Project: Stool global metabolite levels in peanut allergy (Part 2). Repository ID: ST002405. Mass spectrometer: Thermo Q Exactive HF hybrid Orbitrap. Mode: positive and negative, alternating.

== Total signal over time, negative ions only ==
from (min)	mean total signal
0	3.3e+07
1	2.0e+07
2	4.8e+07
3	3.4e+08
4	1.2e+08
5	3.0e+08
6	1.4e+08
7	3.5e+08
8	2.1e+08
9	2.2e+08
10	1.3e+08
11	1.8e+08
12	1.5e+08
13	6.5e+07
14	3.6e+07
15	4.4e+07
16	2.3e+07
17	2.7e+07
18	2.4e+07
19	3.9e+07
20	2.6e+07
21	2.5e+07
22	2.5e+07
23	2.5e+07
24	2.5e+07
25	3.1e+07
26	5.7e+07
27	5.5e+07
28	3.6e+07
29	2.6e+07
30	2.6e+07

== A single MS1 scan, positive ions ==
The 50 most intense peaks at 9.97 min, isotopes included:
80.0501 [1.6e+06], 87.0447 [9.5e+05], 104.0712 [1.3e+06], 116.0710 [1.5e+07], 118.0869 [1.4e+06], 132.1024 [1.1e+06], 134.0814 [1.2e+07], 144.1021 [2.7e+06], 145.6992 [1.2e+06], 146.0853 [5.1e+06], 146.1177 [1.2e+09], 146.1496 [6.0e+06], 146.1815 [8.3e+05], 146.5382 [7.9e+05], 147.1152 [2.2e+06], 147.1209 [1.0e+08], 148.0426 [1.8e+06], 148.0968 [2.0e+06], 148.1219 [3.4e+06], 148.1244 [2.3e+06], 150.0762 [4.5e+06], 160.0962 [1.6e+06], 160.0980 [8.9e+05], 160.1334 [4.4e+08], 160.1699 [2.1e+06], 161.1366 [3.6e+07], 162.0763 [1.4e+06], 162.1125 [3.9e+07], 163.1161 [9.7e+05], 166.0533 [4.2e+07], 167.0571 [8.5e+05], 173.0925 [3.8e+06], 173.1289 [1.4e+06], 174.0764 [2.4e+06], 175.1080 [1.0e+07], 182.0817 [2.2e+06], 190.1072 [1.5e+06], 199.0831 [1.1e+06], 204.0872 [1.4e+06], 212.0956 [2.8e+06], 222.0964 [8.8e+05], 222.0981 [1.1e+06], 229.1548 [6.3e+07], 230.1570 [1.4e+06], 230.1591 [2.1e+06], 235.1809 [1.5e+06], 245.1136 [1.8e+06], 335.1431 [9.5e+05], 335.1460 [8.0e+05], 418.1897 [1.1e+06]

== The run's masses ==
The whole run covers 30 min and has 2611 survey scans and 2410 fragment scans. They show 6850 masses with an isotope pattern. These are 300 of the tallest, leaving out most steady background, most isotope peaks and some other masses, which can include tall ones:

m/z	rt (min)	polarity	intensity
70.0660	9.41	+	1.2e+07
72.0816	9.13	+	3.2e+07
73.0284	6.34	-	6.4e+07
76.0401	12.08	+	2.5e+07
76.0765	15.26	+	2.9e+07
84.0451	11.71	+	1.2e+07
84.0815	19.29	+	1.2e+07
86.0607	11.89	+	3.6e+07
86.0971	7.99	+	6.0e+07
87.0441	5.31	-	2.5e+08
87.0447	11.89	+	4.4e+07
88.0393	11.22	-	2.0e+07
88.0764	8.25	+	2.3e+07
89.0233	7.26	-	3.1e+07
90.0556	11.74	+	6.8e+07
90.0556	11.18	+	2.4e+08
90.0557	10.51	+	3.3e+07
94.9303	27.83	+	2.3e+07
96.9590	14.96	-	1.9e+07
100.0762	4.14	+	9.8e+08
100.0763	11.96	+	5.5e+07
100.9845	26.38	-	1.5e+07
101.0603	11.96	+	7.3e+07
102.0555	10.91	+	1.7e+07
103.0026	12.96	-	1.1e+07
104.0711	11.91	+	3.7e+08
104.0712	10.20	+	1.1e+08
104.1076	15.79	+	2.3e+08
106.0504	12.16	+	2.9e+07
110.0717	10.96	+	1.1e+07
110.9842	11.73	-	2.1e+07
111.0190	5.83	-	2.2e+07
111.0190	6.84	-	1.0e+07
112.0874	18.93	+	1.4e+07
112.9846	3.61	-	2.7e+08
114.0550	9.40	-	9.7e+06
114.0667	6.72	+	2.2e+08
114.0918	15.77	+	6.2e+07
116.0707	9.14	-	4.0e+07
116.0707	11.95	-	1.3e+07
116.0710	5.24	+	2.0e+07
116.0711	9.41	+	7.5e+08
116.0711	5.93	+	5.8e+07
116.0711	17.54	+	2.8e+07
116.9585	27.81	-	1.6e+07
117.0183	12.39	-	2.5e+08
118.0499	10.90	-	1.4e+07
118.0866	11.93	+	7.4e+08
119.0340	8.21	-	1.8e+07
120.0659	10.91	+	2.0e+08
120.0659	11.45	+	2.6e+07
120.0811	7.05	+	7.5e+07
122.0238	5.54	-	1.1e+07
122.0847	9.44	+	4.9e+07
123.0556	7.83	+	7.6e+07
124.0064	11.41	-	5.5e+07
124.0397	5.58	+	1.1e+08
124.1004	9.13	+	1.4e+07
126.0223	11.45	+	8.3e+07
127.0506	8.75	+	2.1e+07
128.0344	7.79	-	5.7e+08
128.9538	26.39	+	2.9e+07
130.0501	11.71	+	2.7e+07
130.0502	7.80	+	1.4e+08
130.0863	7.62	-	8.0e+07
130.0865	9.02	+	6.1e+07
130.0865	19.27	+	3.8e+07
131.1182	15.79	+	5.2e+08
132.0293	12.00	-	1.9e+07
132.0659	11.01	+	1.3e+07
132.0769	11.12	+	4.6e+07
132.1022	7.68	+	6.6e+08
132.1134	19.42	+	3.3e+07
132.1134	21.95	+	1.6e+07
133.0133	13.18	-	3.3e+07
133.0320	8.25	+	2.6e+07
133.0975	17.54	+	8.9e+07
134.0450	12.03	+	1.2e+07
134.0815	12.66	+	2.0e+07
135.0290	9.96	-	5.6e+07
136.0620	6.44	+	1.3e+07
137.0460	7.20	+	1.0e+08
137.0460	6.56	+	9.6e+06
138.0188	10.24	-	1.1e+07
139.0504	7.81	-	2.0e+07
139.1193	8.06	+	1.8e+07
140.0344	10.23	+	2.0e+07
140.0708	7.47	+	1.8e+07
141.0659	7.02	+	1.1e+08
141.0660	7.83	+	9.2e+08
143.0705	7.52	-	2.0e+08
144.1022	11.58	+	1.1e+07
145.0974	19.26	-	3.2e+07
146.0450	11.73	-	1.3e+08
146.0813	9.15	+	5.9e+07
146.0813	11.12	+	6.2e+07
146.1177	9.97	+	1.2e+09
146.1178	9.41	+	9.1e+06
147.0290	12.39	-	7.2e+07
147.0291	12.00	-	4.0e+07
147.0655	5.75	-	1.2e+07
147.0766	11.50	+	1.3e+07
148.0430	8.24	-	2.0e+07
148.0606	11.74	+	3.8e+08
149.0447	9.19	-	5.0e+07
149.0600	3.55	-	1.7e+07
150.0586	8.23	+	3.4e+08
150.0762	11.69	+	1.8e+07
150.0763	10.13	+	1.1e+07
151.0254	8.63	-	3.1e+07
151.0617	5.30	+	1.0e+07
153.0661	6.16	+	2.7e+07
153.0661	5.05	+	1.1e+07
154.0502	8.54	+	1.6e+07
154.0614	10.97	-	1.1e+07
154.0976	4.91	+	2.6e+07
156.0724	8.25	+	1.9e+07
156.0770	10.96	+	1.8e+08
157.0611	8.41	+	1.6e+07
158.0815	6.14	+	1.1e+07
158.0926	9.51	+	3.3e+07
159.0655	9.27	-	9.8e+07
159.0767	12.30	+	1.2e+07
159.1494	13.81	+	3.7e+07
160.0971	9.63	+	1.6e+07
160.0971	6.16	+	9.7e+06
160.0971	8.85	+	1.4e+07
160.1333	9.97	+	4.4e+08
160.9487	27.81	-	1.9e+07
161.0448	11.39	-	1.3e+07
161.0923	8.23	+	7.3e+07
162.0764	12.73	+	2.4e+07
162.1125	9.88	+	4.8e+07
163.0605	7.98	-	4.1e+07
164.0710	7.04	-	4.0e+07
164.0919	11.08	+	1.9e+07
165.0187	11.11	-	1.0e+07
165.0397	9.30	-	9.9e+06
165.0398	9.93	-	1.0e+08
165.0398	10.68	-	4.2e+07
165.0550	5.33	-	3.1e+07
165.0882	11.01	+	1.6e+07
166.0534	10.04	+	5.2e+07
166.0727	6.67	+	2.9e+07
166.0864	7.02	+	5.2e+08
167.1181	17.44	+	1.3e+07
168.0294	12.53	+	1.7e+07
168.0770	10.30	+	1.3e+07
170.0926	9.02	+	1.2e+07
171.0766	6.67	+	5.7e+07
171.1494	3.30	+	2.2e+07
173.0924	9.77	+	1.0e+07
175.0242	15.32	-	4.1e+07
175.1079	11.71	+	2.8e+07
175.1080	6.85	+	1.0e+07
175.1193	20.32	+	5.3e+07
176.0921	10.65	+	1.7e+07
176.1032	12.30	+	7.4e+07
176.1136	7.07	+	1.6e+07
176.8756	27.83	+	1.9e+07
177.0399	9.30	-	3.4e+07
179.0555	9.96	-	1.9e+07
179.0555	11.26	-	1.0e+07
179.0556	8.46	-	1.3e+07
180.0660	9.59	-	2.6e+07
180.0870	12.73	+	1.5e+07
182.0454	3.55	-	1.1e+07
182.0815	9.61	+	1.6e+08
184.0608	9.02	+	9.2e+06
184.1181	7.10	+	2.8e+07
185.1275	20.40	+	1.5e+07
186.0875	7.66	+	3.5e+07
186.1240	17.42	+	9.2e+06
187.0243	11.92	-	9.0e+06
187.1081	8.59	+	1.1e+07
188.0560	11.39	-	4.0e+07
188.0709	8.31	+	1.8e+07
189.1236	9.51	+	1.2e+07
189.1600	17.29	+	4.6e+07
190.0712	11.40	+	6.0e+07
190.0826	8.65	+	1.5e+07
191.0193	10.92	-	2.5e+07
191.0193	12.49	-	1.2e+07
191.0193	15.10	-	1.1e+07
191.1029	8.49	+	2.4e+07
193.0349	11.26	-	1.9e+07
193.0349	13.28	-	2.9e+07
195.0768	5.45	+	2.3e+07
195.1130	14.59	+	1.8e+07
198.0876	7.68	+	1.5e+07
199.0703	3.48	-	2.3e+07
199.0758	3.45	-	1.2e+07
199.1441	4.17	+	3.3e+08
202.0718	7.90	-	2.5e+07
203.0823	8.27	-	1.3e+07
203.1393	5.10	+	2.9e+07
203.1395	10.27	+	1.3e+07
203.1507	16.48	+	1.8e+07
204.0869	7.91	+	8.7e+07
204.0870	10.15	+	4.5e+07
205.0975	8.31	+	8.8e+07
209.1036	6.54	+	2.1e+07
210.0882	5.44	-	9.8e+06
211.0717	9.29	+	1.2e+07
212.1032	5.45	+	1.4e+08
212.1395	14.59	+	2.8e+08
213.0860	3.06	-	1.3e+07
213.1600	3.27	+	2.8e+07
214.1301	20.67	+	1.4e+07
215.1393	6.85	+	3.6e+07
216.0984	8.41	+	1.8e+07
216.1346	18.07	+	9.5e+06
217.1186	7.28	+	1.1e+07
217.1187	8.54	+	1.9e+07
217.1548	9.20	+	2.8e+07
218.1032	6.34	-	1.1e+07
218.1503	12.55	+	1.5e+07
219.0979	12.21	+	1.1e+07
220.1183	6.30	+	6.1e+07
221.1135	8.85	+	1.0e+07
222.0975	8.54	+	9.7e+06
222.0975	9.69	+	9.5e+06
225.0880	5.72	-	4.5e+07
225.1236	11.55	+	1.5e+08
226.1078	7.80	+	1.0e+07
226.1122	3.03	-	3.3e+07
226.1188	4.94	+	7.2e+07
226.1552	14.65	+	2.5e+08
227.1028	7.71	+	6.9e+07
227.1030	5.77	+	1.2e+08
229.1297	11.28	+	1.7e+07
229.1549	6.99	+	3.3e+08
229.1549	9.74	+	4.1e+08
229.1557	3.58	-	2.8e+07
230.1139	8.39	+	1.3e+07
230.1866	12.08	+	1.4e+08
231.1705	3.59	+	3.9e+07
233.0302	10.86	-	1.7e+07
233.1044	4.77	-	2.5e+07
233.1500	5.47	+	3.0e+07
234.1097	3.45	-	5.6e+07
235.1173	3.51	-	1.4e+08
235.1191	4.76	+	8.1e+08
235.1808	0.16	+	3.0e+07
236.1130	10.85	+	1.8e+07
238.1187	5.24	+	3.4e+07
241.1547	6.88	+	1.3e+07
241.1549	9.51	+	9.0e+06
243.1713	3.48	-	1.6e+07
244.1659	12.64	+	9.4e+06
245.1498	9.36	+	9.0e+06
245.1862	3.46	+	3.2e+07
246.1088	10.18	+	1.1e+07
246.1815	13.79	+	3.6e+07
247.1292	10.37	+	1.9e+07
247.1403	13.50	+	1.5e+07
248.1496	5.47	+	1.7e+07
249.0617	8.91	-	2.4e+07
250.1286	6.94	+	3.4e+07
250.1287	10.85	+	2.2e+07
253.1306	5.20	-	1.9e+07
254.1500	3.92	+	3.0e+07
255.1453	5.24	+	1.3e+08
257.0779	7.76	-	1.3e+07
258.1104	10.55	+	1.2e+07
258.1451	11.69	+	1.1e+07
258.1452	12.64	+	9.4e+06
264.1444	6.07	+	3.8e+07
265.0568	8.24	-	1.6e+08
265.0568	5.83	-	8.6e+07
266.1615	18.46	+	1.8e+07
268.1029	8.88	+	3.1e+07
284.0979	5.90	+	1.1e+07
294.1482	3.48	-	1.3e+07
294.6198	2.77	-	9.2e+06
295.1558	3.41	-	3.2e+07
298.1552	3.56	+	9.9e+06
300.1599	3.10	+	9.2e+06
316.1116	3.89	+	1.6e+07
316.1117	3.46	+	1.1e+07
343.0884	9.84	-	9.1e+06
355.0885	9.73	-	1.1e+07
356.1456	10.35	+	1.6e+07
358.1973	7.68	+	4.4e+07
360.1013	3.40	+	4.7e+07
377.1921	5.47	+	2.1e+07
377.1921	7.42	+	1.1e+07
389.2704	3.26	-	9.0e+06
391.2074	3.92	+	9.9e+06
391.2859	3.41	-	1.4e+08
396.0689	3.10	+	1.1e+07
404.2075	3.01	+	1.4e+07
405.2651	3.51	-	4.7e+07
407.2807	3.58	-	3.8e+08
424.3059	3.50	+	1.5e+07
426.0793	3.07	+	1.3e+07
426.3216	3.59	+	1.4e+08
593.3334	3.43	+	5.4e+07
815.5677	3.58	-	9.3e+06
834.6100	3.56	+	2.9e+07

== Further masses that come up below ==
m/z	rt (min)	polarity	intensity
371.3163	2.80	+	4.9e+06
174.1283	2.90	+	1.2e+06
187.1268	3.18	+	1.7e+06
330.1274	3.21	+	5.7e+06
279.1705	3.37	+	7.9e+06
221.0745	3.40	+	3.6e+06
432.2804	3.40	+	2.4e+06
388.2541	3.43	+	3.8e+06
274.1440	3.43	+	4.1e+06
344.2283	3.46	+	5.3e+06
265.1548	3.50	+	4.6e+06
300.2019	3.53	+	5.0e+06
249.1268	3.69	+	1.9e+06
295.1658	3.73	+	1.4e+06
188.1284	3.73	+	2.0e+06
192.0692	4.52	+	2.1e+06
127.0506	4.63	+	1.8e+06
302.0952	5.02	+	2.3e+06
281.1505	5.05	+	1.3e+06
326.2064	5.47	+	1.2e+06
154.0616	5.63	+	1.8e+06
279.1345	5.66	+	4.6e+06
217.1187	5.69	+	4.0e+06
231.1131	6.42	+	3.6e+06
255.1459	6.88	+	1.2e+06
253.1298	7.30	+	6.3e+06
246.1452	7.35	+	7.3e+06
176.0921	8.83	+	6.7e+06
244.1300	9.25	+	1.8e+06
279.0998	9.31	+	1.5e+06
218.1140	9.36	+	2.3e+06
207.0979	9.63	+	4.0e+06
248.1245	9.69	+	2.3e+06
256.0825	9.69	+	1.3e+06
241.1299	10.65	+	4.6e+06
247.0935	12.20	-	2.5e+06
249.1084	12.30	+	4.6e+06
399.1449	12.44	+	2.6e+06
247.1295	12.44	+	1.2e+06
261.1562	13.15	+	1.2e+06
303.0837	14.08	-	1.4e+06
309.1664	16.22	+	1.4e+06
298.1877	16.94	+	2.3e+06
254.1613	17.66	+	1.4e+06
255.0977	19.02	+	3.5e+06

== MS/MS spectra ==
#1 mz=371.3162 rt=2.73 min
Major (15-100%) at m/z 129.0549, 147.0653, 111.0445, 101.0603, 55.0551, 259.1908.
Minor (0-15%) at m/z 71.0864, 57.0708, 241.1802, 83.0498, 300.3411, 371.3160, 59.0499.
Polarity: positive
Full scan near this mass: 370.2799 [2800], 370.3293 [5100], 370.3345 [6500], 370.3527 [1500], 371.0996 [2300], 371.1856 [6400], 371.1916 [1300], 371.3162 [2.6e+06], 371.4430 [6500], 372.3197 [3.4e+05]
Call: Neutral formula C22H42O4 ([M+H]+); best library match Di(2-ethylhexyl) adipate, SMILES CCCCC(CC)COC(=O)CCCCC(=O)OCC(CC)CCCC.
Annotated peaks:
m/z 55.0551 C4H7+
m/z 57.0708 C4H9+ (*CCCC)
m/z 59.0499 C3H7O+
m/z 71.0864 C5H11+
m/z 83.0498 C5H7O+
m/z 101.0603 C5H9O2+
m/z 111.0445 C6H7O2+
m/z 129.0549 C6H9O3+
m/z 147.0653 C6H11O4+
m/z 241.1802 C14H25O3+ (*C(=O)CCCCC(=O)OCC(CC)CCCC)
m/z 259.1908 C14H27O4+ (*OC(=O)CCCCC(=O)OCC(CC)CCCC)
m/z 371.3160 C22H43O4+ precursor

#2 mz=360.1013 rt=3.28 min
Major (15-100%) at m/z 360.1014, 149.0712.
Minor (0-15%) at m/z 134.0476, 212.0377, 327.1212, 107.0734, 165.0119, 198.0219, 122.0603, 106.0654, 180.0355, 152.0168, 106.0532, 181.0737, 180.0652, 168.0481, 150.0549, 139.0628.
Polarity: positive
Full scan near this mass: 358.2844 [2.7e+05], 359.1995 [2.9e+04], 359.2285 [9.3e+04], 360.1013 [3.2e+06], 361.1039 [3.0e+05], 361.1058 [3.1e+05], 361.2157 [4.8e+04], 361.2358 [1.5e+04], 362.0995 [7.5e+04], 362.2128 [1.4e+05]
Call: C17H17N3O4S, [M+H]+: Omeprazole sulfide 5-carboxylic acid or an isomer (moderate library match). COc1ccc2[nH]c(SCc3ncc(C(=O)O)c(OC)c3C)nc2c1.
Annotated peaks:
m/z 106.0654 C7H8N+
m/z 107.0734 C7H9N+•
m/z 122.0603 C7H8NO+
m/z 134.0476 C7H6N2O+•
m/z 149.0712 C8H9N2O+
m/z 150.0549 C8H8NO2+
m/z 152.0168 C7H6NOS+
m/z 165.0119 C7H5N2OS+
m/z 168.0481 C8H10NOS+
m/z 180.0652 C9H10NO3+
m/z 212.0377 C9H10NO3S+
m/z 327.1212 C17H17N3O4+•
m/z 360.1014 C17H18N3O4S+ precursor

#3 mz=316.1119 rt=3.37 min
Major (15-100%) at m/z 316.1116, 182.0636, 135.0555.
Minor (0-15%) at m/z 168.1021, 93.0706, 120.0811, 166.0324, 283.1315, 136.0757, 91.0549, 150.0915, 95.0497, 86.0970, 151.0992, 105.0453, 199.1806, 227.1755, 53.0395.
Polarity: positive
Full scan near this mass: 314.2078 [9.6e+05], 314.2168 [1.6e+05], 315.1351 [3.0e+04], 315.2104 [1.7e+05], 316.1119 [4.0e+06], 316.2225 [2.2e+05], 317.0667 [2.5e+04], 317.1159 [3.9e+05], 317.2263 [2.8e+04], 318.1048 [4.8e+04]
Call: Likely 5-O-Desmethyl Omeprazole Sulfide, COc1c(C)cnc(CSc2nc3ccc(O)cc3[nH]2)c1C (C16H17N3O2S, [M+H]+). Likely class: Benzimidazoles.
Possible structures for C16H17N3O2S [M+H]+ (probability):
5-O-Desmethyl Omeprazole Sulfide, COc1c(C)cnc(CSc2nc3ccc(O)cc3[nH]2)c1C, p=0.74
something else, p=0.26
Annotated peaks:
m/z 53.0395 C4H5+
m/z 86.0970 C5H12N+
m/z 91.0549 C7H7+
m/z 93.0706 C7H9+
m/z 95.0497 C6H7O+
m/z 105.0453 C6H5N2+
m/z 120.0811 C8H10N+
m/z 135.0555 C7H7N2O+ (*c1nc2ccc(O)cc2[nH]1)
m/z 136.0757 C8H10NO+ (*c1ncc(C)c(OC)c1C)
m/z 150.0915 C9H12NO+ (*Cc1ncc(C)c(OC)c1C)
m/z 151.0992 C9H13NO+•
m/z 166.0324 C8H8NOS+
m/z 168.1021 C9H14NO2+
m/z 182.0636 C9H12NOS+ (*SCc1ncc(C)c(OC)c1C)
m/z 283.1315 C16H17N3O2+•
m/z 316.1116 C16H18N3O2S+ precursor

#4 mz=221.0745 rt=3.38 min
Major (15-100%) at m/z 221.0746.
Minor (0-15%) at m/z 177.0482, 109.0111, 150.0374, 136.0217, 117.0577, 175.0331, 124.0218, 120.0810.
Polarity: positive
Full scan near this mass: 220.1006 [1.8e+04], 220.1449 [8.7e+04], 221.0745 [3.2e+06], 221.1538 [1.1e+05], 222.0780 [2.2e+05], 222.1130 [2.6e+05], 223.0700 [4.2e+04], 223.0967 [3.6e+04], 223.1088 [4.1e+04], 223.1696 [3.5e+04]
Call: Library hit: 2-(4-Morpholinyl)benzothiazole; C11H12N2OS; [M+H]+; c1cccc2sc(N3CCOCC3)nc12.
Annotated peaks:
m/z 109.0111 C6H5S+
m/z 117.0577 C8H7N+•
m/z 124.0218 C6H6NS+
m/z 136.0217 C7H6NS+ (*c1nc2ccccc2s1)
m/z 150.0374 C8H8NS+
m/z 175.0331 C9H7N2S+
m/z 177.0482 C9H9N2S+
m/z 221.0746 C11H13N2OS+ precursor

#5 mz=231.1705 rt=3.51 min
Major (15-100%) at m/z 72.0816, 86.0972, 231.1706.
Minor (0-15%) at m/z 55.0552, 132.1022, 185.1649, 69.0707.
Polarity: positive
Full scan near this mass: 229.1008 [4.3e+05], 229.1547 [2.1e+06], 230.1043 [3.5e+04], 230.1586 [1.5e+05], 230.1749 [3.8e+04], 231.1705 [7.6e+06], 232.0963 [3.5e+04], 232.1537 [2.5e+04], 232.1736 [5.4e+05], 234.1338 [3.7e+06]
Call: C11H22N2O3, seen as [M+H]+. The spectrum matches ValylIsoleucine, CCC(C)C(NC(=O)C(N)C(C)C)C(=O)O (MSI level 2). Alternative with the same formula: Leucylvaline (CC(C)CC(N)C(=O)NC(C(=O)O)C(C)C).
Annotated peaks:
m/z 55.0552 C4H7+
m/z 72.0816 C4H10N+
m/z 86.0972 C5H12N+
m/z 132.1022 C6H14NO2+
m/z 185.1649 C10H21N2O+
m/z 231.1706 C11H23N2O3+ precursor

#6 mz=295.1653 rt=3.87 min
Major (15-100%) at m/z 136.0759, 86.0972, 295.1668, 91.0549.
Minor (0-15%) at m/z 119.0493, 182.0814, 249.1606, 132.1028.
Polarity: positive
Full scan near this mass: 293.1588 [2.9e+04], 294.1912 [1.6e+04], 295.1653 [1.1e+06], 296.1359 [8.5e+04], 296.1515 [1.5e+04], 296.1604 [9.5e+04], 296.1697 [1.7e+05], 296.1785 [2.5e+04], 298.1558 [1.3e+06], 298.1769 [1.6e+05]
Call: Likely Ile-Tyr, CCC(C)C(N)C(=O)NC(Cc1ccc(O)cc1)C(=O)O or a close isomer (C15H22N2O4, [M+H]+).
Annotated peaks:
m/z 86.0972 C5H12N+
m/z 91.0549 C7H7+
m/z 119.0493 C8H7O+
m/z 132.1028 C6H14NO2+
m/z 136.0759 C8H10NO+
m/z 182.0814 C9H12NO3+
m/z 249.1606 C14H21N2O2+
m/z 295.1668 C15H23N2O4+ precursor

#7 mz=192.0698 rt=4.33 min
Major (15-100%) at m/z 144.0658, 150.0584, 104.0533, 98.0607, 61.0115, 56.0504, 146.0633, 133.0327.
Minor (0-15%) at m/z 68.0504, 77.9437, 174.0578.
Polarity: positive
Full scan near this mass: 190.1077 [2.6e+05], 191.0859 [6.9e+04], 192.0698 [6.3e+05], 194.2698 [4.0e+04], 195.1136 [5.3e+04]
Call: [M+H]+, C7H13NO3S, CSCCC(NC(C)=O)C(=O)O, N-acetyl-dl-methionine [level 2] Ambiguous: CCCC(=O)NC(CS)C(=O)O fits too.
Annotated peaks:
m/z 56.0504 C3H6N+
m/z 61.0115 C2H5S+
m/z 98.0607 C5H8NO+
m/z 104.0533 C4H10NS+
m/z 133.0327 C5H9O2S+
m/z 144.0658 C6H10NO3+
m/z 146.0633 C6H12NOS+
m/z 150.0584 C5H12NO2S+

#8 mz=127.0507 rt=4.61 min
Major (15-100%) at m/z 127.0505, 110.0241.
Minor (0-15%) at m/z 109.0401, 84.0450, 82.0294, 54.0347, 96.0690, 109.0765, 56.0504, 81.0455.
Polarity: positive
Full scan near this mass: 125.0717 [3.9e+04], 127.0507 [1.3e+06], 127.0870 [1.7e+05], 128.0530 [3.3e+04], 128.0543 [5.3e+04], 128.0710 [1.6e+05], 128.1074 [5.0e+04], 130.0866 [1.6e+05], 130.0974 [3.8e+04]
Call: Neutral formula C5H6N2O2 ([M+H]+); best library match Thymine, SMILES Cc1cnc(O)nc1O.
Annotated peaks:
m/z 54.0347 C3H4N+
m/z 56.0504 C3H6N+
m/z 81.0455 C4H5N2+
m/z 82.0294 C4H4NO+
m/z 84.0450 C4H6NO+
m/z 109.0401 C5H5N2O+
m/z 110.0241 C5H4NO2+
m/z 127.0505 C5H7N2O2+ precursor

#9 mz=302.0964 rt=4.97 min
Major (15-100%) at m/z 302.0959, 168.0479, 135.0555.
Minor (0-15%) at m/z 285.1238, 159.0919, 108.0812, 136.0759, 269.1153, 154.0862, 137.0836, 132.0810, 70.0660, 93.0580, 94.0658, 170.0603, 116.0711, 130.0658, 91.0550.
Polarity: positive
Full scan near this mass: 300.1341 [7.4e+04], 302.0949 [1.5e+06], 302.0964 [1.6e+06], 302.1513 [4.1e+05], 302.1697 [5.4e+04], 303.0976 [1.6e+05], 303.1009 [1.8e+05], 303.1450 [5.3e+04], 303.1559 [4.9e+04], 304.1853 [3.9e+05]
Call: Likely Cc1c[nH]c(CSc2nc3ccc(O)cc3[nH]2)c(C)c1=O (C15H15N3O2S, [M+H]+). The spectrum may be mixed.
Possible structures for C15H15N3O2S [M+H]+ (probability):
Cc1c[nH]c(CSc2nc3ccc(O)cc3[nH]2)c(C)c1=O, p=0.72
something else, p=0.28
Annotated peaks:
m/z 70.0660 C4H8N+
m/z 91.0550 C7H7+
m/z 94.0658 C6H8N+
m/z 108.0812 C7H10N+
m/z 116.0711 C5H10NO2+
m/z 130.0658 C9H8N+
m/z 132.0810 C9H10N+
m/z 135.0555 C7H7N2O+ (*c1nc2ccc(O)cc2[nH]1)
m/z 136.0759 C8H10NO+ (*Cc1[nH]cc(C)c(=O)c1C)
m/z 137.0836 C8H11NO+•
m/z 154.0862 C8H12NO2+
m/z 159.0919 C10H11N2+
m/z 168.0479 C8H10NOS+ (*SCc1[nH]cc(C)c(=O)c1C)
m/z 170.0603 C11H8NO+
m/z 269.1153 C15H15N3O2+•
m/z 302.0959 C15H16N3O2S+ precursor

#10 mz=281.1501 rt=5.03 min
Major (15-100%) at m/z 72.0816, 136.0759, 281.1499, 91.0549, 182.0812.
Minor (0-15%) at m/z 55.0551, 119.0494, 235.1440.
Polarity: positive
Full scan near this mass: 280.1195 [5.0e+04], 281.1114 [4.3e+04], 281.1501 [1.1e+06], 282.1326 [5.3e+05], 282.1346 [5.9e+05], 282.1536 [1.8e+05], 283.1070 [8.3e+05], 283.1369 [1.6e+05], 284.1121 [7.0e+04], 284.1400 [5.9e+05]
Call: Tentative: Val-Tyr (C14H20N2O4, [M+H]+), CC(C)C(N)C(=O)NC(Cc1ccc(O)cc1)C(=O)O, or a close isomer.
Annotated peaks:
m/z 55.0551 C4H7+
m/z 72.0816 C4H10N+
m/z 91.0549 C7H7+
m/z 119.0494 C8H7O+
m/z 136.0759 C8H10NO+
m/z 182.0812 C9H12NO3+
m/z 235.1440 C13H19N2O2+
m/z 281.1499 C14H21N2O4+ precursor

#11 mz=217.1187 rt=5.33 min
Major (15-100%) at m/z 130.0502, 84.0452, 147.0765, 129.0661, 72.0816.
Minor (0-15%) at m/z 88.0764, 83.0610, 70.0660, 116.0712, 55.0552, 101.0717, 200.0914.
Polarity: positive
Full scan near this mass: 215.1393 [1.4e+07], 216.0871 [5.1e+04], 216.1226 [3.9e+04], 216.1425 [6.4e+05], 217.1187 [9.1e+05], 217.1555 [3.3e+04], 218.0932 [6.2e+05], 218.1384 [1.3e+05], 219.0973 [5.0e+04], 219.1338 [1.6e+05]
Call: C9H16N2O4, [M+H]+, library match (level 2). SMILES CCCC(=O)NC(CCC(N)=O)C(=O)O.
Annotated peaks:
m/z 83.0610 C4H7N2+
m/z 84.0452 C4H6NO+
m/z 88.0764 C4H10NO+ (*NC(=O)CCC)
m/z 101.0717 C4H9N2O+
m/z 129.0661 C5H9N2O2+
m/z 130.0502 C5H8NO3+ (*C(CCC(N)=O)C(=O)O)
m/z 147.0765 C5H11N2O3+ (*NC(CCC(N)=O)C(=O)O)
m/z 200.0914 C9H14NO4+

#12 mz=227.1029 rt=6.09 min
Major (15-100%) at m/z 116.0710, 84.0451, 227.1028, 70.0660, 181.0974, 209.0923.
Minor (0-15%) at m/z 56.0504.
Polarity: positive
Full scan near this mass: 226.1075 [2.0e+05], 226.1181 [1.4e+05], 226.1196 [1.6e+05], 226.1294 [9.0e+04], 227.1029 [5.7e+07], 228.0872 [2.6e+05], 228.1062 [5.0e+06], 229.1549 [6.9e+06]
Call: [M+H]+ of PyroGlu-Pro (C10H14N2O4); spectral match. O=C1CCC(C(=O)N2CCCC2C(=O)O)N1.
Annotated peaks:
m/z 56.0504 C3H6N+
m/z 70.0660 C4H8N+ pyrrolinium (proline/pyrrolidine immonium)
m/z 84.0451 C4H6NO+ (*C1CCC(=O)N1)
m/z 116.0710 C5H10NO2+
m/z 181.0974 C9H13N2O2+
m/z 209.0923 C10H13N2O3+
m/z 227.1028 C10H15N2O4+ precursor

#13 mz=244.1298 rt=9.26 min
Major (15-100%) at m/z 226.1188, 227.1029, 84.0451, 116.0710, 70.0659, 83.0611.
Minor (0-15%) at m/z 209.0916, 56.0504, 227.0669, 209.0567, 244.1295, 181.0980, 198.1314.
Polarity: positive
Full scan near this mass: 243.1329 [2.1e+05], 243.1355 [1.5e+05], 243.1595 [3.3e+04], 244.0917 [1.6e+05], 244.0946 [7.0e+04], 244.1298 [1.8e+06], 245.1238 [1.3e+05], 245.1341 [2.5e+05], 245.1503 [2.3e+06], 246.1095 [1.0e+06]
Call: Tentatively glutaminylproline, NC(=O)CCC(N)C(=O)N1CCCC1C(=O)O or a related isomer (C10H17N3O4, [M+H]+).
Possible structures for C10H17N3O4 [M+H]+ (probability):
glutaminylproline, NC(=O)CCC(N)C(=O)N1CCCC1C(=O)O, p=0.36
something else, p=0.64
Annotated peaks:
m/z 56.0504 C3H6N+
m/z 70.0659 C4H8N+
m/z 83.0611 C4H7N2+
m/z 84.0451 C4H6NO+
m/z 116.0710 C5H10NO2+
m/z 181.0980 C9H13N2O2+
m/z 209.0916 C10H13N2O3+
m/z 226.1188 C10H16N3O3+
m/z 227.1029 C10H15N2O4+
m/z 244.1295 C10H18N3O4+ precursor

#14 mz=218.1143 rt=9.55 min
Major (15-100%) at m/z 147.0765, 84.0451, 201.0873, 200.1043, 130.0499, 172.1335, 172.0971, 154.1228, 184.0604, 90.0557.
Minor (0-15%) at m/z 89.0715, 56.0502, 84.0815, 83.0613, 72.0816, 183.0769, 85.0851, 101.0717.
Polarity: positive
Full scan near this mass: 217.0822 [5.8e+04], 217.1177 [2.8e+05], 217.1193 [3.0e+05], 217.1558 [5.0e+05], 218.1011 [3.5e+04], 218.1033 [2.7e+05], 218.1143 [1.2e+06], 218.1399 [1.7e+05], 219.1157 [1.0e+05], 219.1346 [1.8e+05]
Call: Tentatively Alanyl-l-glutamine, CC(N)C(=O)NC(CCC(N)=O)C(=O)O or a related isomer (C8H15N3O4, [M+H]+).
Annotated peaks:
m/z 56.0502 C3H6N+
m/z 72.0816 C4H10N+
m/z 83.0613 C4H7N2+
m/z 84.0451 C4H6NO+
m/z 84.0815 C5H10N+
m/z 89.0715 C3H9N2O+
m/z 90.0557 C3H8NO2+
m/z 101.0717 C4H9N2O+
m/z 130.0499 C5H8NO3+
m/z 147.0765 C5H11N2O3+
m/z 183.0769 C8H11N2O3+
m/z 200.1043 C8H14N3O3+
m/z 201.0873 C8H13N2O4+

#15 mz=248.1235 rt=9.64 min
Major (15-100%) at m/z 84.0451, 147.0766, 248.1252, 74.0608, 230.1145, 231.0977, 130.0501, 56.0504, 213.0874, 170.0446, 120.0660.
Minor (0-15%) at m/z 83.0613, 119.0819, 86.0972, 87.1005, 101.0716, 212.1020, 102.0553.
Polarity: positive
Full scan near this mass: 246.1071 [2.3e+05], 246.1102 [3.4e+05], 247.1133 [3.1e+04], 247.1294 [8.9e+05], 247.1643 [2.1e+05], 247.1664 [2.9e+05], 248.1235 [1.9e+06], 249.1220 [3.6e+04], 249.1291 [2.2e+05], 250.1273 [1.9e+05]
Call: Tentatively H-thr-gln-oh, CC(O)C(N)C(=O)NC(CCC(N)=O)C(=O)O or a related isomer (C9H17N3O5, [M+H]+). Likely class: Carboxylic acids and derivatives.
Annotated peaks:
m/z 56.0504 C3H6N+
m/z 74.0608 C3H8NO+
m/z 83.0613 C4H7N2+
m/z 84.0451 C4H6NO+
m/z 86.0972 C5H12N+
m/z 101.0716 C4H9N2O+
m/z 102.0553 C4H8NO2+
m/z 119.0819 C4H11N2O2+
m/z 120.0660 C4H10NO3+
m/z 130.0501 C5H8NO3+
m/z 147.0766 C5H11N2O3+
m/z 170.0446 C7H8NO4+
m/z 213.0874 C9H13N2O4+
m/z 230.1145 C9H16N3O4+
m/z 231.0977 C9H15N2O5+
m/z 248.1252 C9H18N3O5+ precursor

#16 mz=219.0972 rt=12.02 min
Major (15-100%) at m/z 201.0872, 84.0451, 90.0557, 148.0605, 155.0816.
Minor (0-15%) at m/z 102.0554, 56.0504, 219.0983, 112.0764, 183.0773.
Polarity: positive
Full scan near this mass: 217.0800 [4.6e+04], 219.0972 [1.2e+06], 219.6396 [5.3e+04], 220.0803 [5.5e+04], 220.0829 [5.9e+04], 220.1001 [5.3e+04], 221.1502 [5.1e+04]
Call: Tentatively r-glutamyl alanine, CC(NC(=O)C(N)CCC(=O)O)C(=O)O or a related isomer (C8H14N2O5, [M+H]+). Likely class: Carboxylic acids and derivatives.
Annotated peaks:
m/z 56.0504 C3H6N+
m/z 84.0451 C4H6NO+
m/z 90.0557 C3H8NO2+
m/z 102.0554 C4H8NO2+
m/z 112.0764 C6H10NO+
m/z 148.0605 C5H10NO4+
m/z 155.0816 C7H11N2O2+
m/z 183.0773 C8H11N2O3+
m/z 201.0872 C8H13N2O4+
m/z 219.0983 C8H15N2O5+ precursor

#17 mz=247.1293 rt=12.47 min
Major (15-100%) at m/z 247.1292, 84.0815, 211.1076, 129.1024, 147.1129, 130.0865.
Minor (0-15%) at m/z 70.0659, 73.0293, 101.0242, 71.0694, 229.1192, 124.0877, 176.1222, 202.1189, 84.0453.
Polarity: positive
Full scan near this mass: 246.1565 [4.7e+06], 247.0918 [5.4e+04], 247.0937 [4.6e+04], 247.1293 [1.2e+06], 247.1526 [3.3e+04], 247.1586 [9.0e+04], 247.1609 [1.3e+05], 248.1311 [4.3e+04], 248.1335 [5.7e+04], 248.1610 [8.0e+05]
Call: Tentatively 6-amino-2-(3-carboxypropanoylamino)hexanoic acid, NCCCCC(NC(=O)CCC(=O)O)C(=O)O (C10H18N2O5, [M+H]+).
Possible structures for C10H18N2O5 [M+H]+ (probability):
6-amino-2-(3-carboxypropanoylamino)hexanoic acid, NCCCCC(NC(=O)CCC(=O)O)C(=O)O, p=0.69
something else, p=0.31
Annotated peaks:
m/z 70.0659 C4H8N+
m/z 73.0293 C3H5O2+
m/z 84.0453 C4H6NO+
m/z 84.0815 C5H10N+
m/z 101.0242 C4H5O3+
m/z 129.1024 C6H13N2O+
m/z 130.0865 C6H12NO2+
m/z 147.1129 C6H15N2O2+
m/z 211.1076 C10H15N2O3+
m/z 229.1192 C10H17N2O4+
m/z 247.1292 C10H19N2O5+ precursor

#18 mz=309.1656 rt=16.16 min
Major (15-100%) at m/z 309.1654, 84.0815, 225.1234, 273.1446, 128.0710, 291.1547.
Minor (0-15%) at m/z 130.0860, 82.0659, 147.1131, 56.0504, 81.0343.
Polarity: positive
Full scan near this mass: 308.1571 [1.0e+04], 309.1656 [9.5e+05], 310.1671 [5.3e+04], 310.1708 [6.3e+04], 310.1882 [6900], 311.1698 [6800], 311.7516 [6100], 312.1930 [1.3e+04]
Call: Level 3: C12H24N2O7 | [M+H]+ | fructosyl-lysine or isomer | NC(CCCCNCC(=O)C(O)C(O)C(O)CO)C(=O)O.
Annotated peaks:
m/z 81.0343 C5H5O+
m/z 82.0659 C5H8N+
m/z 84.0815 C5H10N+
m/z 128.0710 C6H10NO2+
m/z 130.0860 C6H12NO2+
m/z 147.1131 C6H15N2O2+
m/z 225.1234 C11H17N2O3+
m/z 273.1446 C12H21N2O5+
m/z 291.1547 C12H23N2O6+
m/z 309.1654 C12H25N2O7+ precursor

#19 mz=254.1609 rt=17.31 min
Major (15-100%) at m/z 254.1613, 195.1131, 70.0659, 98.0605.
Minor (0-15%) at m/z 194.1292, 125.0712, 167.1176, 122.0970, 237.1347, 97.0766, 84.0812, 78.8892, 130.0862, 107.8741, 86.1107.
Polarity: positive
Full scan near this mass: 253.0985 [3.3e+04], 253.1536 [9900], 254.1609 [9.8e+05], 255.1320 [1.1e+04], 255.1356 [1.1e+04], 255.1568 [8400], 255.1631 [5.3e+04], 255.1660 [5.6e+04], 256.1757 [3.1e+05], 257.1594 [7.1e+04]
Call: Tentatively Verpacamide A, NC(N)=NCCCC1NC(=O)C2CCCN2C1=O or a related isomer (C11H19N5O2, [M+H]+). Likely class: Carboxylic acids and derivatives.
Annotated peaks:
m/z 70.0659 C4H8N+
m/z 84.0812 C5H10N+
m/z 97.0766 C5H9N2+
m/z 98.0605 C5H8NO+
m/z 122.0970 C8H12N+
m/z 125.0712 C6H9N2O+
m/z 130.0862 C6H12NO2+
m/z 167.1176 C9H15N2O+
m/z 194.1292 C10H16N3O+
m/z 195.1131 C10H15N2O2+
m/z 237.1347 C11H17N4O2+
m/z 254.1613 C11H20N5O2+ precursor

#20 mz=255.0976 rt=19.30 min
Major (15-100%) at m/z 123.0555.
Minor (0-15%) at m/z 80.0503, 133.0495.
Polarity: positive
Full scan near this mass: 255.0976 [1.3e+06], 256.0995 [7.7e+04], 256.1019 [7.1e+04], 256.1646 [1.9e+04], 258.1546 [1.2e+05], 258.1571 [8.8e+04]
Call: Putatively Nicotinamide riboside (C11H15N2O5, [M]+): NC(=O)c1ccc[n+](C2OC(CO)C(O)C2O)c1.
Annotated peaks:
m/z 123.0555 C6H7N2O+
m/z 133.0495 C5H9O4+ (*C1OC(CO)C(O)C1O)

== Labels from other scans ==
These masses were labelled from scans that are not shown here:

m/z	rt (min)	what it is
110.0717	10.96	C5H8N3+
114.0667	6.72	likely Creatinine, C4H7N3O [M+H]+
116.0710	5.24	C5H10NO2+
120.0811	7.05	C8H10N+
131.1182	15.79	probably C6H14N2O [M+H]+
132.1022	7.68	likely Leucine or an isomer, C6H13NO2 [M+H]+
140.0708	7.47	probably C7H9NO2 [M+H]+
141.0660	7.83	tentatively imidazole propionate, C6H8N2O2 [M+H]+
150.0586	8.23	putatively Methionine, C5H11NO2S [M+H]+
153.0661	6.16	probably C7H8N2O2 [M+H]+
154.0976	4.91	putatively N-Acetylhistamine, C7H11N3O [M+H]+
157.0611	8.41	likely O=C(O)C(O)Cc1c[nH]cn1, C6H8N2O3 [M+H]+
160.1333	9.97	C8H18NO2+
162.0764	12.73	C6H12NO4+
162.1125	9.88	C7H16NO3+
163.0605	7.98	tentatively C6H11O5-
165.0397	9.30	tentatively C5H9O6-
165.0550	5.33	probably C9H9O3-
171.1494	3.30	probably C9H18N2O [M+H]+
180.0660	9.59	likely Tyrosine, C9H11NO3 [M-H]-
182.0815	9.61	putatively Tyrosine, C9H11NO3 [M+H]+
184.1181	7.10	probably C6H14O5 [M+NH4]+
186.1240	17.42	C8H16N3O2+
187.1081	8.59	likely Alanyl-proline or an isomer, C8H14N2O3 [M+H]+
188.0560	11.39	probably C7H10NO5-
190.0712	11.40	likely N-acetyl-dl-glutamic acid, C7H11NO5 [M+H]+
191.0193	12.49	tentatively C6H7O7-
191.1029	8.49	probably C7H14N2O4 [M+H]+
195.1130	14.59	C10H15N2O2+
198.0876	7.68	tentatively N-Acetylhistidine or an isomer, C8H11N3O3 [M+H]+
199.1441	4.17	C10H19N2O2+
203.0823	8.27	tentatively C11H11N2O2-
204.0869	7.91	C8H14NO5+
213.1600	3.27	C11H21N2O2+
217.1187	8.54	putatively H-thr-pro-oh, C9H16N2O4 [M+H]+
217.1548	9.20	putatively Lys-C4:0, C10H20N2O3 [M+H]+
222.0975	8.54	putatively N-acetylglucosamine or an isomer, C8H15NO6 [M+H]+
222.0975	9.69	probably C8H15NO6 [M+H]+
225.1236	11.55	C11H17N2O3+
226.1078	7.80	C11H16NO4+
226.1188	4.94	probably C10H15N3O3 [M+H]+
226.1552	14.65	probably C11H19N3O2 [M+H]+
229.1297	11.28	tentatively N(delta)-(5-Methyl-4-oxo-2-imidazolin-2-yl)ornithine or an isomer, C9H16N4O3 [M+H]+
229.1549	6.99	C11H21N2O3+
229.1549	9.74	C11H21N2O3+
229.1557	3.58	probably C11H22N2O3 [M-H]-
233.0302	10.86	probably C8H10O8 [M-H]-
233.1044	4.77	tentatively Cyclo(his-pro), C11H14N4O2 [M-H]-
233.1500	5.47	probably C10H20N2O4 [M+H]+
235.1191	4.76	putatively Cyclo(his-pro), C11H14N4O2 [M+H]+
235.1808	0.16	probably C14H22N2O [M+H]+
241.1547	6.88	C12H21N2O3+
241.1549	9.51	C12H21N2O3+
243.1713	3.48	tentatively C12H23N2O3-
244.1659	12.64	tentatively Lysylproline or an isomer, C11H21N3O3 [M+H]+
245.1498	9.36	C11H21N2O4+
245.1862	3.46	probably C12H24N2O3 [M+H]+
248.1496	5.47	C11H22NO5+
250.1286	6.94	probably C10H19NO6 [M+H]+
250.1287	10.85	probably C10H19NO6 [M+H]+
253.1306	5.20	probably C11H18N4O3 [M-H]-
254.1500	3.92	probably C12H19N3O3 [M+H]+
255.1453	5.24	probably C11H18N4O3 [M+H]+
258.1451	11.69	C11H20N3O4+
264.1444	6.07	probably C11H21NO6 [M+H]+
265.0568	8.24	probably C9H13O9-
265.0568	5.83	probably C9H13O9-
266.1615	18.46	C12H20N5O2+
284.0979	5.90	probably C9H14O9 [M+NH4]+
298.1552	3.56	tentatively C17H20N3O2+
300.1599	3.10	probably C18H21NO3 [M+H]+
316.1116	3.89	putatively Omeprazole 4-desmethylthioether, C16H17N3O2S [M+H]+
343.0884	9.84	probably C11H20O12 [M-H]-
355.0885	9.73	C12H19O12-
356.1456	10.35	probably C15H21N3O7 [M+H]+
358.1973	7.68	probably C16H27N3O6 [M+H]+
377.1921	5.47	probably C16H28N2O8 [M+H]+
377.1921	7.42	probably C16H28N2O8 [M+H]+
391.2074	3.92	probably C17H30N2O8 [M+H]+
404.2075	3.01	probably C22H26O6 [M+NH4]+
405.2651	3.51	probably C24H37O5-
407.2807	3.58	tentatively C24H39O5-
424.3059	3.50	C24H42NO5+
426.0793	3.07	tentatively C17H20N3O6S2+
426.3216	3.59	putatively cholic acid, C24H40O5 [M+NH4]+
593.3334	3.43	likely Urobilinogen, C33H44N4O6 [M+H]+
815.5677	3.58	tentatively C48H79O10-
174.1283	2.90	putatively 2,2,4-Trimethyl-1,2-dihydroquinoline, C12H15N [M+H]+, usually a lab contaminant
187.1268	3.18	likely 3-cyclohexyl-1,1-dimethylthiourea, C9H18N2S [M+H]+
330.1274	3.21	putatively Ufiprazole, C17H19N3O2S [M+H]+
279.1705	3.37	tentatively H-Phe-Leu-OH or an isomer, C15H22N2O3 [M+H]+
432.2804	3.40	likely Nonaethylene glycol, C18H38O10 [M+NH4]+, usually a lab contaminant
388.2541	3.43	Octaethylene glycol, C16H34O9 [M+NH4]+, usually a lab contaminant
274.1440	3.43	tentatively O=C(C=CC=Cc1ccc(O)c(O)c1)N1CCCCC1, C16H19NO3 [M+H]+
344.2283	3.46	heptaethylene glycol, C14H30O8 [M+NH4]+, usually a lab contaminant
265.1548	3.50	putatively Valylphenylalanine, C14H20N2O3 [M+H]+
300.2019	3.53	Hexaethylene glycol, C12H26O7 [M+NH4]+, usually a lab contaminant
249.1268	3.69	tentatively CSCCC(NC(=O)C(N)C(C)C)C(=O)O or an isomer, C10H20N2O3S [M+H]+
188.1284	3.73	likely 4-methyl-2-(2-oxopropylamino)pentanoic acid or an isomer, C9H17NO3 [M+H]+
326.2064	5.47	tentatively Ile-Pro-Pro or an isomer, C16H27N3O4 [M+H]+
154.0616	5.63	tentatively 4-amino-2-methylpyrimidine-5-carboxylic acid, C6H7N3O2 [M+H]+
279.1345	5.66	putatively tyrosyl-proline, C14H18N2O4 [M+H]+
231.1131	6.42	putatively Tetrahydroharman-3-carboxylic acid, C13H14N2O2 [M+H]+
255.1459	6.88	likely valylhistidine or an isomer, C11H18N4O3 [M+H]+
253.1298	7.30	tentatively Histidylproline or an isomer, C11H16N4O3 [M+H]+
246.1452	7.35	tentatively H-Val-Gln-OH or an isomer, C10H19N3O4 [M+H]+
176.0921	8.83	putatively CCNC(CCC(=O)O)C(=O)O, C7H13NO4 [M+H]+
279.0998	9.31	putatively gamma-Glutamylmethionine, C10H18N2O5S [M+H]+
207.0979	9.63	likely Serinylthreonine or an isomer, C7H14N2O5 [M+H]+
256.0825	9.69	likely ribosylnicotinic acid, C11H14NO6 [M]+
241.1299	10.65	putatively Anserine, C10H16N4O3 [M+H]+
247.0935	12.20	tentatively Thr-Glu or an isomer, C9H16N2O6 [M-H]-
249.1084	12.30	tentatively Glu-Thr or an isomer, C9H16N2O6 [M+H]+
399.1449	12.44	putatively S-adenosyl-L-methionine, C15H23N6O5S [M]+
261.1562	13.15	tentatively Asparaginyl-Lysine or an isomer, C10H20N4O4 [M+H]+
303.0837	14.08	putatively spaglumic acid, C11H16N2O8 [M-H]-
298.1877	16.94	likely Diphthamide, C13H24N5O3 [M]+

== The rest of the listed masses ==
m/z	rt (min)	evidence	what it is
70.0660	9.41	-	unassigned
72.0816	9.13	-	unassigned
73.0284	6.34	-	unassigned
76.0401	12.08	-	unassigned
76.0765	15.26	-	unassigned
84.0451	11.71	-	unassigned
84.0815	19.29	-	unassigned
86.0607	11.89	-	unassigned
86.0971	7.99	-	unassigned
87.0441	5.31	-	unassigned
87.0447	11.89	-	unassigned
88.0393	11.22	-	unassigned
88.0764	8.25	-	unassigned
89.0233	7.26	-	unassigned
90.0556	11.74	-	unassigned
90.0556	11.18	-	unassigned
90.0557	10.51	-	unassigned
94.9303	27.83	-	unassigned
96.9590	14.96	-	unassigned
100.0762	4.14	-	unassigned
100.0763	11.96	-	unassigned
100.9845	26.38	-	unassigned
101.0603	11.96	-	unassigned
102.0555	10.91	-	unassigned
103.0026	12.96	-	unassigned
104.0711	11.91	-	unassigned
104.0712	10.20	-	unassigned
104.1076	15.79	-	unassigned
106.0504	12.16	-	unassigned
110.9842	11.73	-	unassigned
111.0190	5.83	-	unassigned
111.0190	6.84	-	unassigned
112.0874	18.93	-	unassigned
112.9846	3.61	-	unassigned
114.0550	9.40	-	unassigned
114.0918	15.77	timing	probably [M+H-NH3]+ of the molecule that gives 131.1182 (C6H14N2O)
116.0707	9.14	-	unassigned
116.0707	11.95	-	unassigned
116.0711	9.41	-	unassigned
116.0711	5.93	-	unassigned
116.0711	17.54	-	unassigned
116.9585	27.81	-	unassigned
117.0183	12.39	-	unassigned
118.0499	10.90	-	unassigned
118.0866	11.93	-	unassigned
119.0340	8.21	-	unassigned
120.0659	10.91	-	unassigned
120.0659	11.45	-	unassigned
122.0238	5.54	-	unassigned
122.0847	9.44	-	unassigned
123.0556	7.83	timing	probably [M+H-H2O]+ of the molecule that gives 141.0660 (tentatively imidazole propionate)
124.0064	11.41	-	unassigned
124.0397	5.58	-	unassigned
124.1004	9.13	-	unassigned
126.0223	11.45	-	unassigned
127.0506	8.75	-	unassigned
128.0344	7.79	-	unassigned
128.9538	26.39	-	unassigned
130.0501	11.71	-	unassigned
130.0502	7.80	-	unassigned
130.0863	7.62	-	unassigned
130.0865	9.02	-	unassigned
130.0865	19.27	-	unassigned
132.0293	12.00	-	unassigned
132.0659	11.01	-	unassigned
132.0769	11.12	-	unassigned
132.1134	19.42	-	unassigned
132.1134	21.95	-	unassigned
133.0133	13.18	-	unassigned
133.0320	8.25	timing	probably [M+H-NH3]+ of the molecule that gives 150.0586 (putatively Methionine)
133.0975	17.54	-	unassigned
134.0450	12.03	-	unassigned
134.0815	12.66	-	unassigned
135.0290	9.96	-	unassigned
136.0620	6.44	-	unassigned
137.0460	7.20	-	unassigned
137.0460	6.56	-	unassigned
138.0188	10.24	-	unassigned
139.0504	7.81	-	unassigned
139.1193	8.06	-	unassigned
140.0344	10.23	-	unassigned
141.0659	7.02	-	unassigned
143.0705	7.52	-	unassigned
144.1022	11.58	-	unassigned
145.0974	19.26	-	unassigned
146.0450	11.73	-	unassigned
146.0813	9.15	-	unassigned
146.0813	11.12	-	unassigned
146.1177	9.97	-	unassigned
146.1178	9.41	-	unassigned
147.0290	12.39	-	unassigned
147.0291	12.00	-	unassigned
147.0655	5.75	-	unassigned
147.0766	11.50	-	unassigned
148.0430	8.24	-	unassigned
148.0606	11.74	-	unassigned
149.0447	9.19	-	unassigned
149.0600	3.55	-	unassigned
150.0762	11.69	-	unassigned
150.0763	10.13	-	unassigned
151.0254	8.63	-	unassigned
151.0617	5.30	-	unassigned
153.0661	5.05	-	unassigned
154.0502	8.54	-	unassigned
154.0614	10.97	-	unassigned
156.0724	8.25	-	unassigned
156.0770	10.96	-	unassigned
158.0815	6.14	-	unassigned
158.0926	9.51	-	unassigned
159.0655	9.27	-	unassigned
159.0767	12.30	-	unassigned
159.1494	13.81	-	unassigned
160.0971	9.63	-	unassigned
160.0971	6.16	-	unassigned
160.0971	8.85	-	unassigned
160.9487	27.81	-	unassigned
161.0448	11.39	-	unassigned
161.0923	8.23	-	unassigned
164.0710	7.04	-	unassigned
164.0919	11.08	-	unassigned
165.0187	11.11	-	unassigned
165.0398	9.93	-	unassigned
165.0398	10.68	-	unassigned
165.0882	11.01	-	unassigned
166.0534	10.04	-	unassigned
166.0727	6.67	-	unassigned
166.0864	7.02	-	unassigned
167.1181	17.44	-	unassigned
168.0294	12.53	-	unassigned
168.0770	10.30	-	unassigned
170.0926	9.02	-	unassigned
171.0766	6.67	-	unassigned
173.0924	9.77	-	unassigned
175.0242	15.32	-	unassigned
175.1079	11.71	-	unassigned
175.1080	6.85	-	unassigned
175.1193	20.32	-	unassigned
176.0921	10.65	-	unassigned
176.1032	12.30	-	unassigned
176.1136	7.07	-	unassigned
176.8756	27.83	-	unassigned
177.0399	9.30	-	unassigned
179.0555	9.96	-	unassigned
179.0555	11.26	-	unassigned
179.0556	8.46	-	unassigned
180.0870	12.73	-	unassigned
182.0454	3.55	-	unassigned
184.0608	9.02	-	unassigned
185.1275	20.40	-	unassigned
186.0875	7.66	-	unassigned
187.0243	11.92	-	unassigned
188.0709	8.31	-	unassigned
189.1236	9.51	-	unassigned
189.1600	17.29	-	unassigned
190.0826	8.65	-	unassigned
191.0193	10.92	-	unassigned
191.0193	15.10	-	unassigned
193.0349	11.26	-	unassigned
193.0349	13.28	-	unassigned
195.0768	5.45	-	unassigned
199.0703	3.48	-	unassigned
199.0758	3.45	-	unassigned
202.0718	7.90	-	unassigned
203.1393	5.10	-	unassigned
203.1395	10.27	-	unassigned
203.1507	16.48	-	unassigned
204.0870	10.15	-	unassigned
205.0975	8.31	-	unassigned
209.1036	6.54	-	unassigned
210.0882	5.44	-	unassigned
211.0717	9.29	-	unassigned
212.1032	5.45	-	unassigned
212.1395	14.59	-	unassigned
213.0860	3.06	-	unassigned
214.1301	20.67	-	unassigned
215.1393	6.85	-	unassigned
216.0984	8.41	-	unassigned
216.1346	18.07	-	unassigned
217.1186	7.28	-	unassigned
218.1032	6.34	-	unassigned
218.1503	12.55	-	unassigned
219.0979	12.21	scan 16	tentatively r-glutamyl alanine or an isomer, C8H14N2O5 [M+H]+
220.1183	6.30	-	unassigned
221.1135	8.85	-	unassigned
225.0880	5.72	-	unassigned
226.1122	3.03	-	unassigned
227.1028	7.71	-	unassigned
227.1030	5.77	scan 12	putatively PyroGlu-Pro, C10H14N2O4 [M+H]+
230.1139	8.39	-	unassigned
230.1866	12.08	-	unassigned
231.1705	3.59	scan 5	putatively ValylIsoleucine or an isomer, C11H22N2O3 [M+H]+
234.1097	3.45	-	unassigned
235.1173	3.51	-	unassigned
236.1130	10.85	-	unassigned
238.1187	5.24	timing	probably [M+H-NH3]+ of the molecule that gives 255.1453 (C11H18N4O3)
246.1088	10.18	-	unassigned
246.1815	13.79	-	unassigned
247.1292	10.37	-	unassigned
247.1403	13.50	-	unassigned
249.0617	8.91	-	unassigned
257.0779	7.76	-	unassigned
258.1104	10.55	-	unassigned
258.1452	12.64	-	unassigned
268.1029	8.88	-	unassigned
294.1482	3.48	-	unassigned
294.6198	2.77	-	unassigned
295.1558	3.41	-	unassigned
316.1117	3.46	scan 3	likely 5-O-Desmethyl Omeprazole Sulfide, C16H17N3O2S [M+H]+
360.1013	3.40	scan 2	tentatively Omeprazole sulfide 5-carboxylic acid or an isomer, C17H17N3O4S [M+H]+
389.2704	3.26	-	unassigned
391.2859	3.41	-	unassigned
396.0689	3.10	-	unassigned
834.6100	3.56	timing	probably [2M+NH4]+ of the molecule that gives 426.3216 (putatively cholic acid)
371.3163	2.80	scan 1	putatively Di(2-ethylhexyl) adipate, C22H42O4 [M+H]+, usually a lab contaminant
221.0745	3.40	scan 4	putatively 2-(4-Morpholinyl)benzothiazole, C11H12N2OS [M+H]+, usually a lab contaminant
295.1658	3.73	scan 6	likely Ile-Tyr or an isomer, C15H22N2O4 [M+H]+
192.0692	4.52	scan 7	putatively N-acetyl-dl-methionine or an isomer, C7H13NO3S [M+H]+
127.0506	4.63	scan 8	putatively Thymine, C5H6N2O2 [M+H]+
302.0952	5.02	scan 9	likely Cc1c[nH]c(CSc2nc3ccc(O)cc3[nH]2)c(C)c1=O, C15H15N3O2S [M+H]+ (the spectrum may be mixed)
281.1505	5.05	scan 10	tentatively Val-Tyr or an isomer, C14H20N2O4 [M+H]+
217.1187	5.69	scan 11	putatively CCCC(=O)NC(CCC(N)=O)C(=O)O, C9H16N2O4 [M+H]+
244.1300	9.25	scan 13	tentatively glutaminylproline or an isomer, C10H17N3O4 [M+H]+
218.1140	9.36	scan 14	tentatively Alanyl-l-glutamine or an isomer, C8H15N3O4 [M+H]+
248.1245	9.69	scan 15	tentatively H-thr-gln-oh or an isomer, C9H17N3O5 [M+H]+
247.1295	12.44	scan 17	tentatively 6-amino-2-(3-carboxypropanoylamino)hexanoic acid, C10H18N2O5 [M+H]+
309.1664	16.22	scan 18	tentatively fructosyl-lysine or an isomer, C12H24N2O7 [M+H]+
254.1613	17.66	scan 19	tentatively Verpacamide A or an isomer, C11H19N5O2 [M+H]+
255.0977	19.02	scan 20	putatively Nicotinamide riboside, C11H15N2O5 [M]+

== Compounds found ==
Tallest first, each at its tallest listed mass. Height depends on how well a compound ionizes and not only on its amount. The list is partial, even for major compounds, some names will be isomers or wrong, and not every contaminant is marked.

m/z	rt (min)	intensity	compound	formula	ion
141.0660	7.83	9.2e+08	tentatively imidazole propionate	C6H8N2O2	[M+H]+
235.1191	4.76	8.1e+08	putatively Cyclo(his-pro)	C11H14N4O2	[M+H]+
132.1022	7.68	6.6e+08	likely Leucine or an isomer	C6H13NO2	[M+H]+
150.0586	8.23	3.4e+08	putatively Methionine	C5H11NO2S	[M+H]+
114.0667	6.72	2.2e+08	likely Creatinine	C4H7N3O	[M+H]+
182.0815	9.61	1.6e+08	putatively Tyrosine	C9H11NO3	[M+H]+
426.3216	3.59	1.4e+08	putatively cholic acid	C24H40O5	[M+NH4]+
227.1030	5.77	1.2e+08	putatively PyroGlu-Pro	C10H14N2O4	[M+H]+
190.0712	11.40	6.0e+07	likely N-acetyl-dl-glutamic acid	C7H11NO5	[M+H]+
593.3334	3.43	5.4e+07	likely Urobilinogen	C33H44N4O6	[M+H]+
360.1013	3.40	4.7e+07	tentatively Omeprazole sulfide 5-carboxylic acid or an isomer	C17H17N3O4S	[M+H]+
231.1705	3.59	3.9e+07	putatively ValylIsoleucine or an isomer	C11H22N2O3	[M+H]+
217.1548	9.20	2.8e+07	putatively Lys-C4:0	C10H20N2O3	[M+H]+
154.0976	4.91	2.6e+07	putatively N-Acetylhistamine	C7H11N3O	[M+H]+
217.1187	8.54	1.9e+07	putatively H-thr-pro-oh	C9H16N2O4	[M+H]+
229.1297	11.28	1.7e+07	tentatively N(delta)-(5-Methyl-4-oxo-2-imidazolin-2-yl)ornithine or an isomer	C9H16N4O3	[M+H]+
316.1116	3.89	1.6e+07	putatively Omeprazole 4-desmethylthioether	C16H17N3O2S	[M+H]+
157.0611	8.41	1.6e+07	likely O=C(O)C(O)Cc1c[nH]cn1	C6H8N2O3	[M+H]+
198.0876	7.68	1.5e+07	tentatively N-Acetylhistidine or an isomer	C8H11N3O3	[M+H]+
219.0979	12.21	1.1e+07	tentatively r-glutamyl alanine or an isomer	C8H14N2O5	[M+H]+
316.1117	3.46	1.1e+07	likely 5-O-Desmethyl Omeprazole Sulfide	C16H17N3O2S	[M+H]+
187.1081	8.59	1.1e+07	likely Alanyl-proline or an isomer	C8H14N2O3	[M+H]+
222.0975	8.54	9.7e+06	putatively N-acetylglucosamine or an isomer	C8H15NO6	[M+H]+
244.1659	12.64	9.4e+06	tentatively Lysylproline or an isomer	C11H21N3O3	[M+H]+
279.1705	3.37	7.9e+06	tentatively H-Phe-Leu-OH or an isomer	C15H22N2O3	[M+H]+
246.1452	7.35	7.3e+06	tentatively H-Val-Gln-OH or an isomer	C10H19N3O4	[M+H]+
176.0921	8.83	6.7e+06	putatively CCNC(CCC(=O)O)C(=O)O	C7H13NO4	[M+H]+
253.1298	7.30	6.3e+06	tentatively Histidylproline or an isomer	C11H16N4O3	[M+H]+
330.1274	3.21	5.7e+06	putatively Ufiprazole	C17H19N3O2S	[M+H]+
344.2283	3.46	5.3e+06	heptaethylene glycol, usually a lab contaminant	C14H30O8	[M+NH4]+
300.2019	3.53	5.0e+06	Hexaethylene glycol, usually a lab contaminant	C12H26O7	[M+NH4]+
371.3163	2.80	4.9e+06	putatively Di(2-ethylhexyl) adipate, usually a lab contaminant	C22H42O4	[M+H]+
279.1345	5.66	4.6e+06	putatively tyrosyl-proline	C14H18N2O4	[M+H]+
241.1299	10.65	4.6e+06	putatively Anserine	C10H16N4O3	[M+H]+
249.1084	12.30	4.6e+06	tentatively Glu-Thr or an isomer	C9H16N2O6	[M+H]+
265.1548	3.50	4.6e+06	putatively Valylphenylalanine	C14H20N2O3	[M+H]+
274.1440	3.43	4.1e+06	tentatively O=C(C=CC=Cc1ccc(O)c(O)c1)N1CCCCC1	C16H19NO3	[M+H]+
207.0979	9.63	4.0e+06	likely Serinylthreonine or an isomer	C7H14N2O5	[M+H]+
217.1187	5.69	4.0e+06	putatively CCCC(=O)NC(CCC(N)=O)C(=O)O	C9H16N2O4	[M+H]+
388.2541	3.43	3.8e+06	Octaethylene glycol, usually a lab contaminant	C16H34O9	[M+NH4]+
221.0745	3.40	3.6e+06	putatively 2-(4-Morpholinyl)benzothiazole, usually a lab contaminant	C11H12N2OS	[M+H]+
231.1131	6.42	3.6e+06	putatively Tetrahydroharman-3-carboxylic acid	C13H14N2O2	[M+H]+
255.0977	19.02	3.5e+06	putatively Nicotinamide riboside	C11H15N2O5	[M]+
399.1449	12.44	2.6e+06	putatively S-adenosyl-L-methionine	C15H23N6O5S	[M]+
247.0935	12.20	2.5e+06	tentatively Thr-Glu or an isomer	C9H16N2O6	[M-H]-
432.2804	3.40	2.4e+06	likely Nonaethylene glycol, usually a lab contaminant	C18H38O10	[M+NH4]+
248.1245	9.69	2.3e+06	tentatively H-thr-gln-oh or an isomer	C9H17N3O5	[M+H]+
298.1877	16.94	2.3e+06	likely Diphthamide	C13H24N5O3	[M]+
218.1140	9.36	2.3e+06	tentatively Alanyl-l-glutamine or an isomer	C8H15N3O4	[M+H]+
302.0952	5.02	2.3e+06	likely Cc1c[nH]c(CSc2nc3ccc(O)cc3[nH]2)c(C)c1=O (the spectrum may be mixed)	C15H15N3O2S	[M+H]+
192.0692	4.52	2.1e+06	putatively N-acetyl-dl-methionine or an isomer	C7H13NO3S	[M+H]+
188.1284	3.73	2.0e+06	likely 4-methyl-2-(2-oxopropylamino)pentanoic acid or an isomer	C9H17NO3	[M+H]+
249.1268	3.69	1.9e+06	tentatively CSCCC(NC(=O)C(N)C(C)C)C(=O)O or an isomer	C10H20N2O3S	[M+H]+
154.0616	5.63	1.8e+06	tentatively 4-amino-2-methylpyrimidine-5-carboxylic acid	C6H7N3O2	[M+H]+
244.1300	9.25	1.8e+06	tentatively glutaminylproline or an isomer	C10H17N3O4	[M+H]+
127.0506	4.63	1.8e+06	putatively Thymine	C5H6N2O2	[M+H]+
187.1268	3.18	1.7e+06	likely 3-cyclohexyl-1,1-dimethylthiourea	C9H18N2S	[M+H]+
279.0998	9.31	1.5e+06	putatively gamma-Glutamylmethionine	C10H18N2O5S	[M+H]+
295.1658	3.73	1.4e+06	likely Ile-Tyr or an isomer	C15H22N2O4	[M+H]+
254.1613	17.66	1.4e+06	tentatively Verpacamide A or an isomer	C11H19N5O2	[M+H]+
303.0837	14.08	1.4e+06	putatively spaglumic acid	C11H16N2O8	[M-H]-
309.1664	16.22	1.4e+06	tentatively fructosyl-lysine or an isomer	C12H24N2O7	[M+H]+
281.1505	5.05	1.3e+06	tentatively Val-Tyr or an isomer	C14H20N2O4	[M+H]+
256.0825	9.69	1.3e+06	likely ribosylnicotinic acid	C11H14NO6	[M]+
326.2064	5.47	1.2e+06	tentatively Ile-Pro-Pro or an isomer	C16H27N3O4	[M+H]+
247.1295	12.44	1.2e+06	tentatively 6-amino-2-(3-carboxypropanoylamino)hexanoic acid	C10H18N2O5	[M+H]+
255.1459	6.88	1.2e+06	likely valylhistidine or an isomer	C11H18N4O3	[M+H]+
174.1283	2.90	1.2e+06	putatively 2,2,4-Trimethyl-1,2-dihydroquinoline, usually a lab contaminant	C12H15N	[M+H]+
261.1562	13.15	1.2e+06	tentatively Asparaginyl-Lysine or an isomer	C10H20N4O4	[M+H]+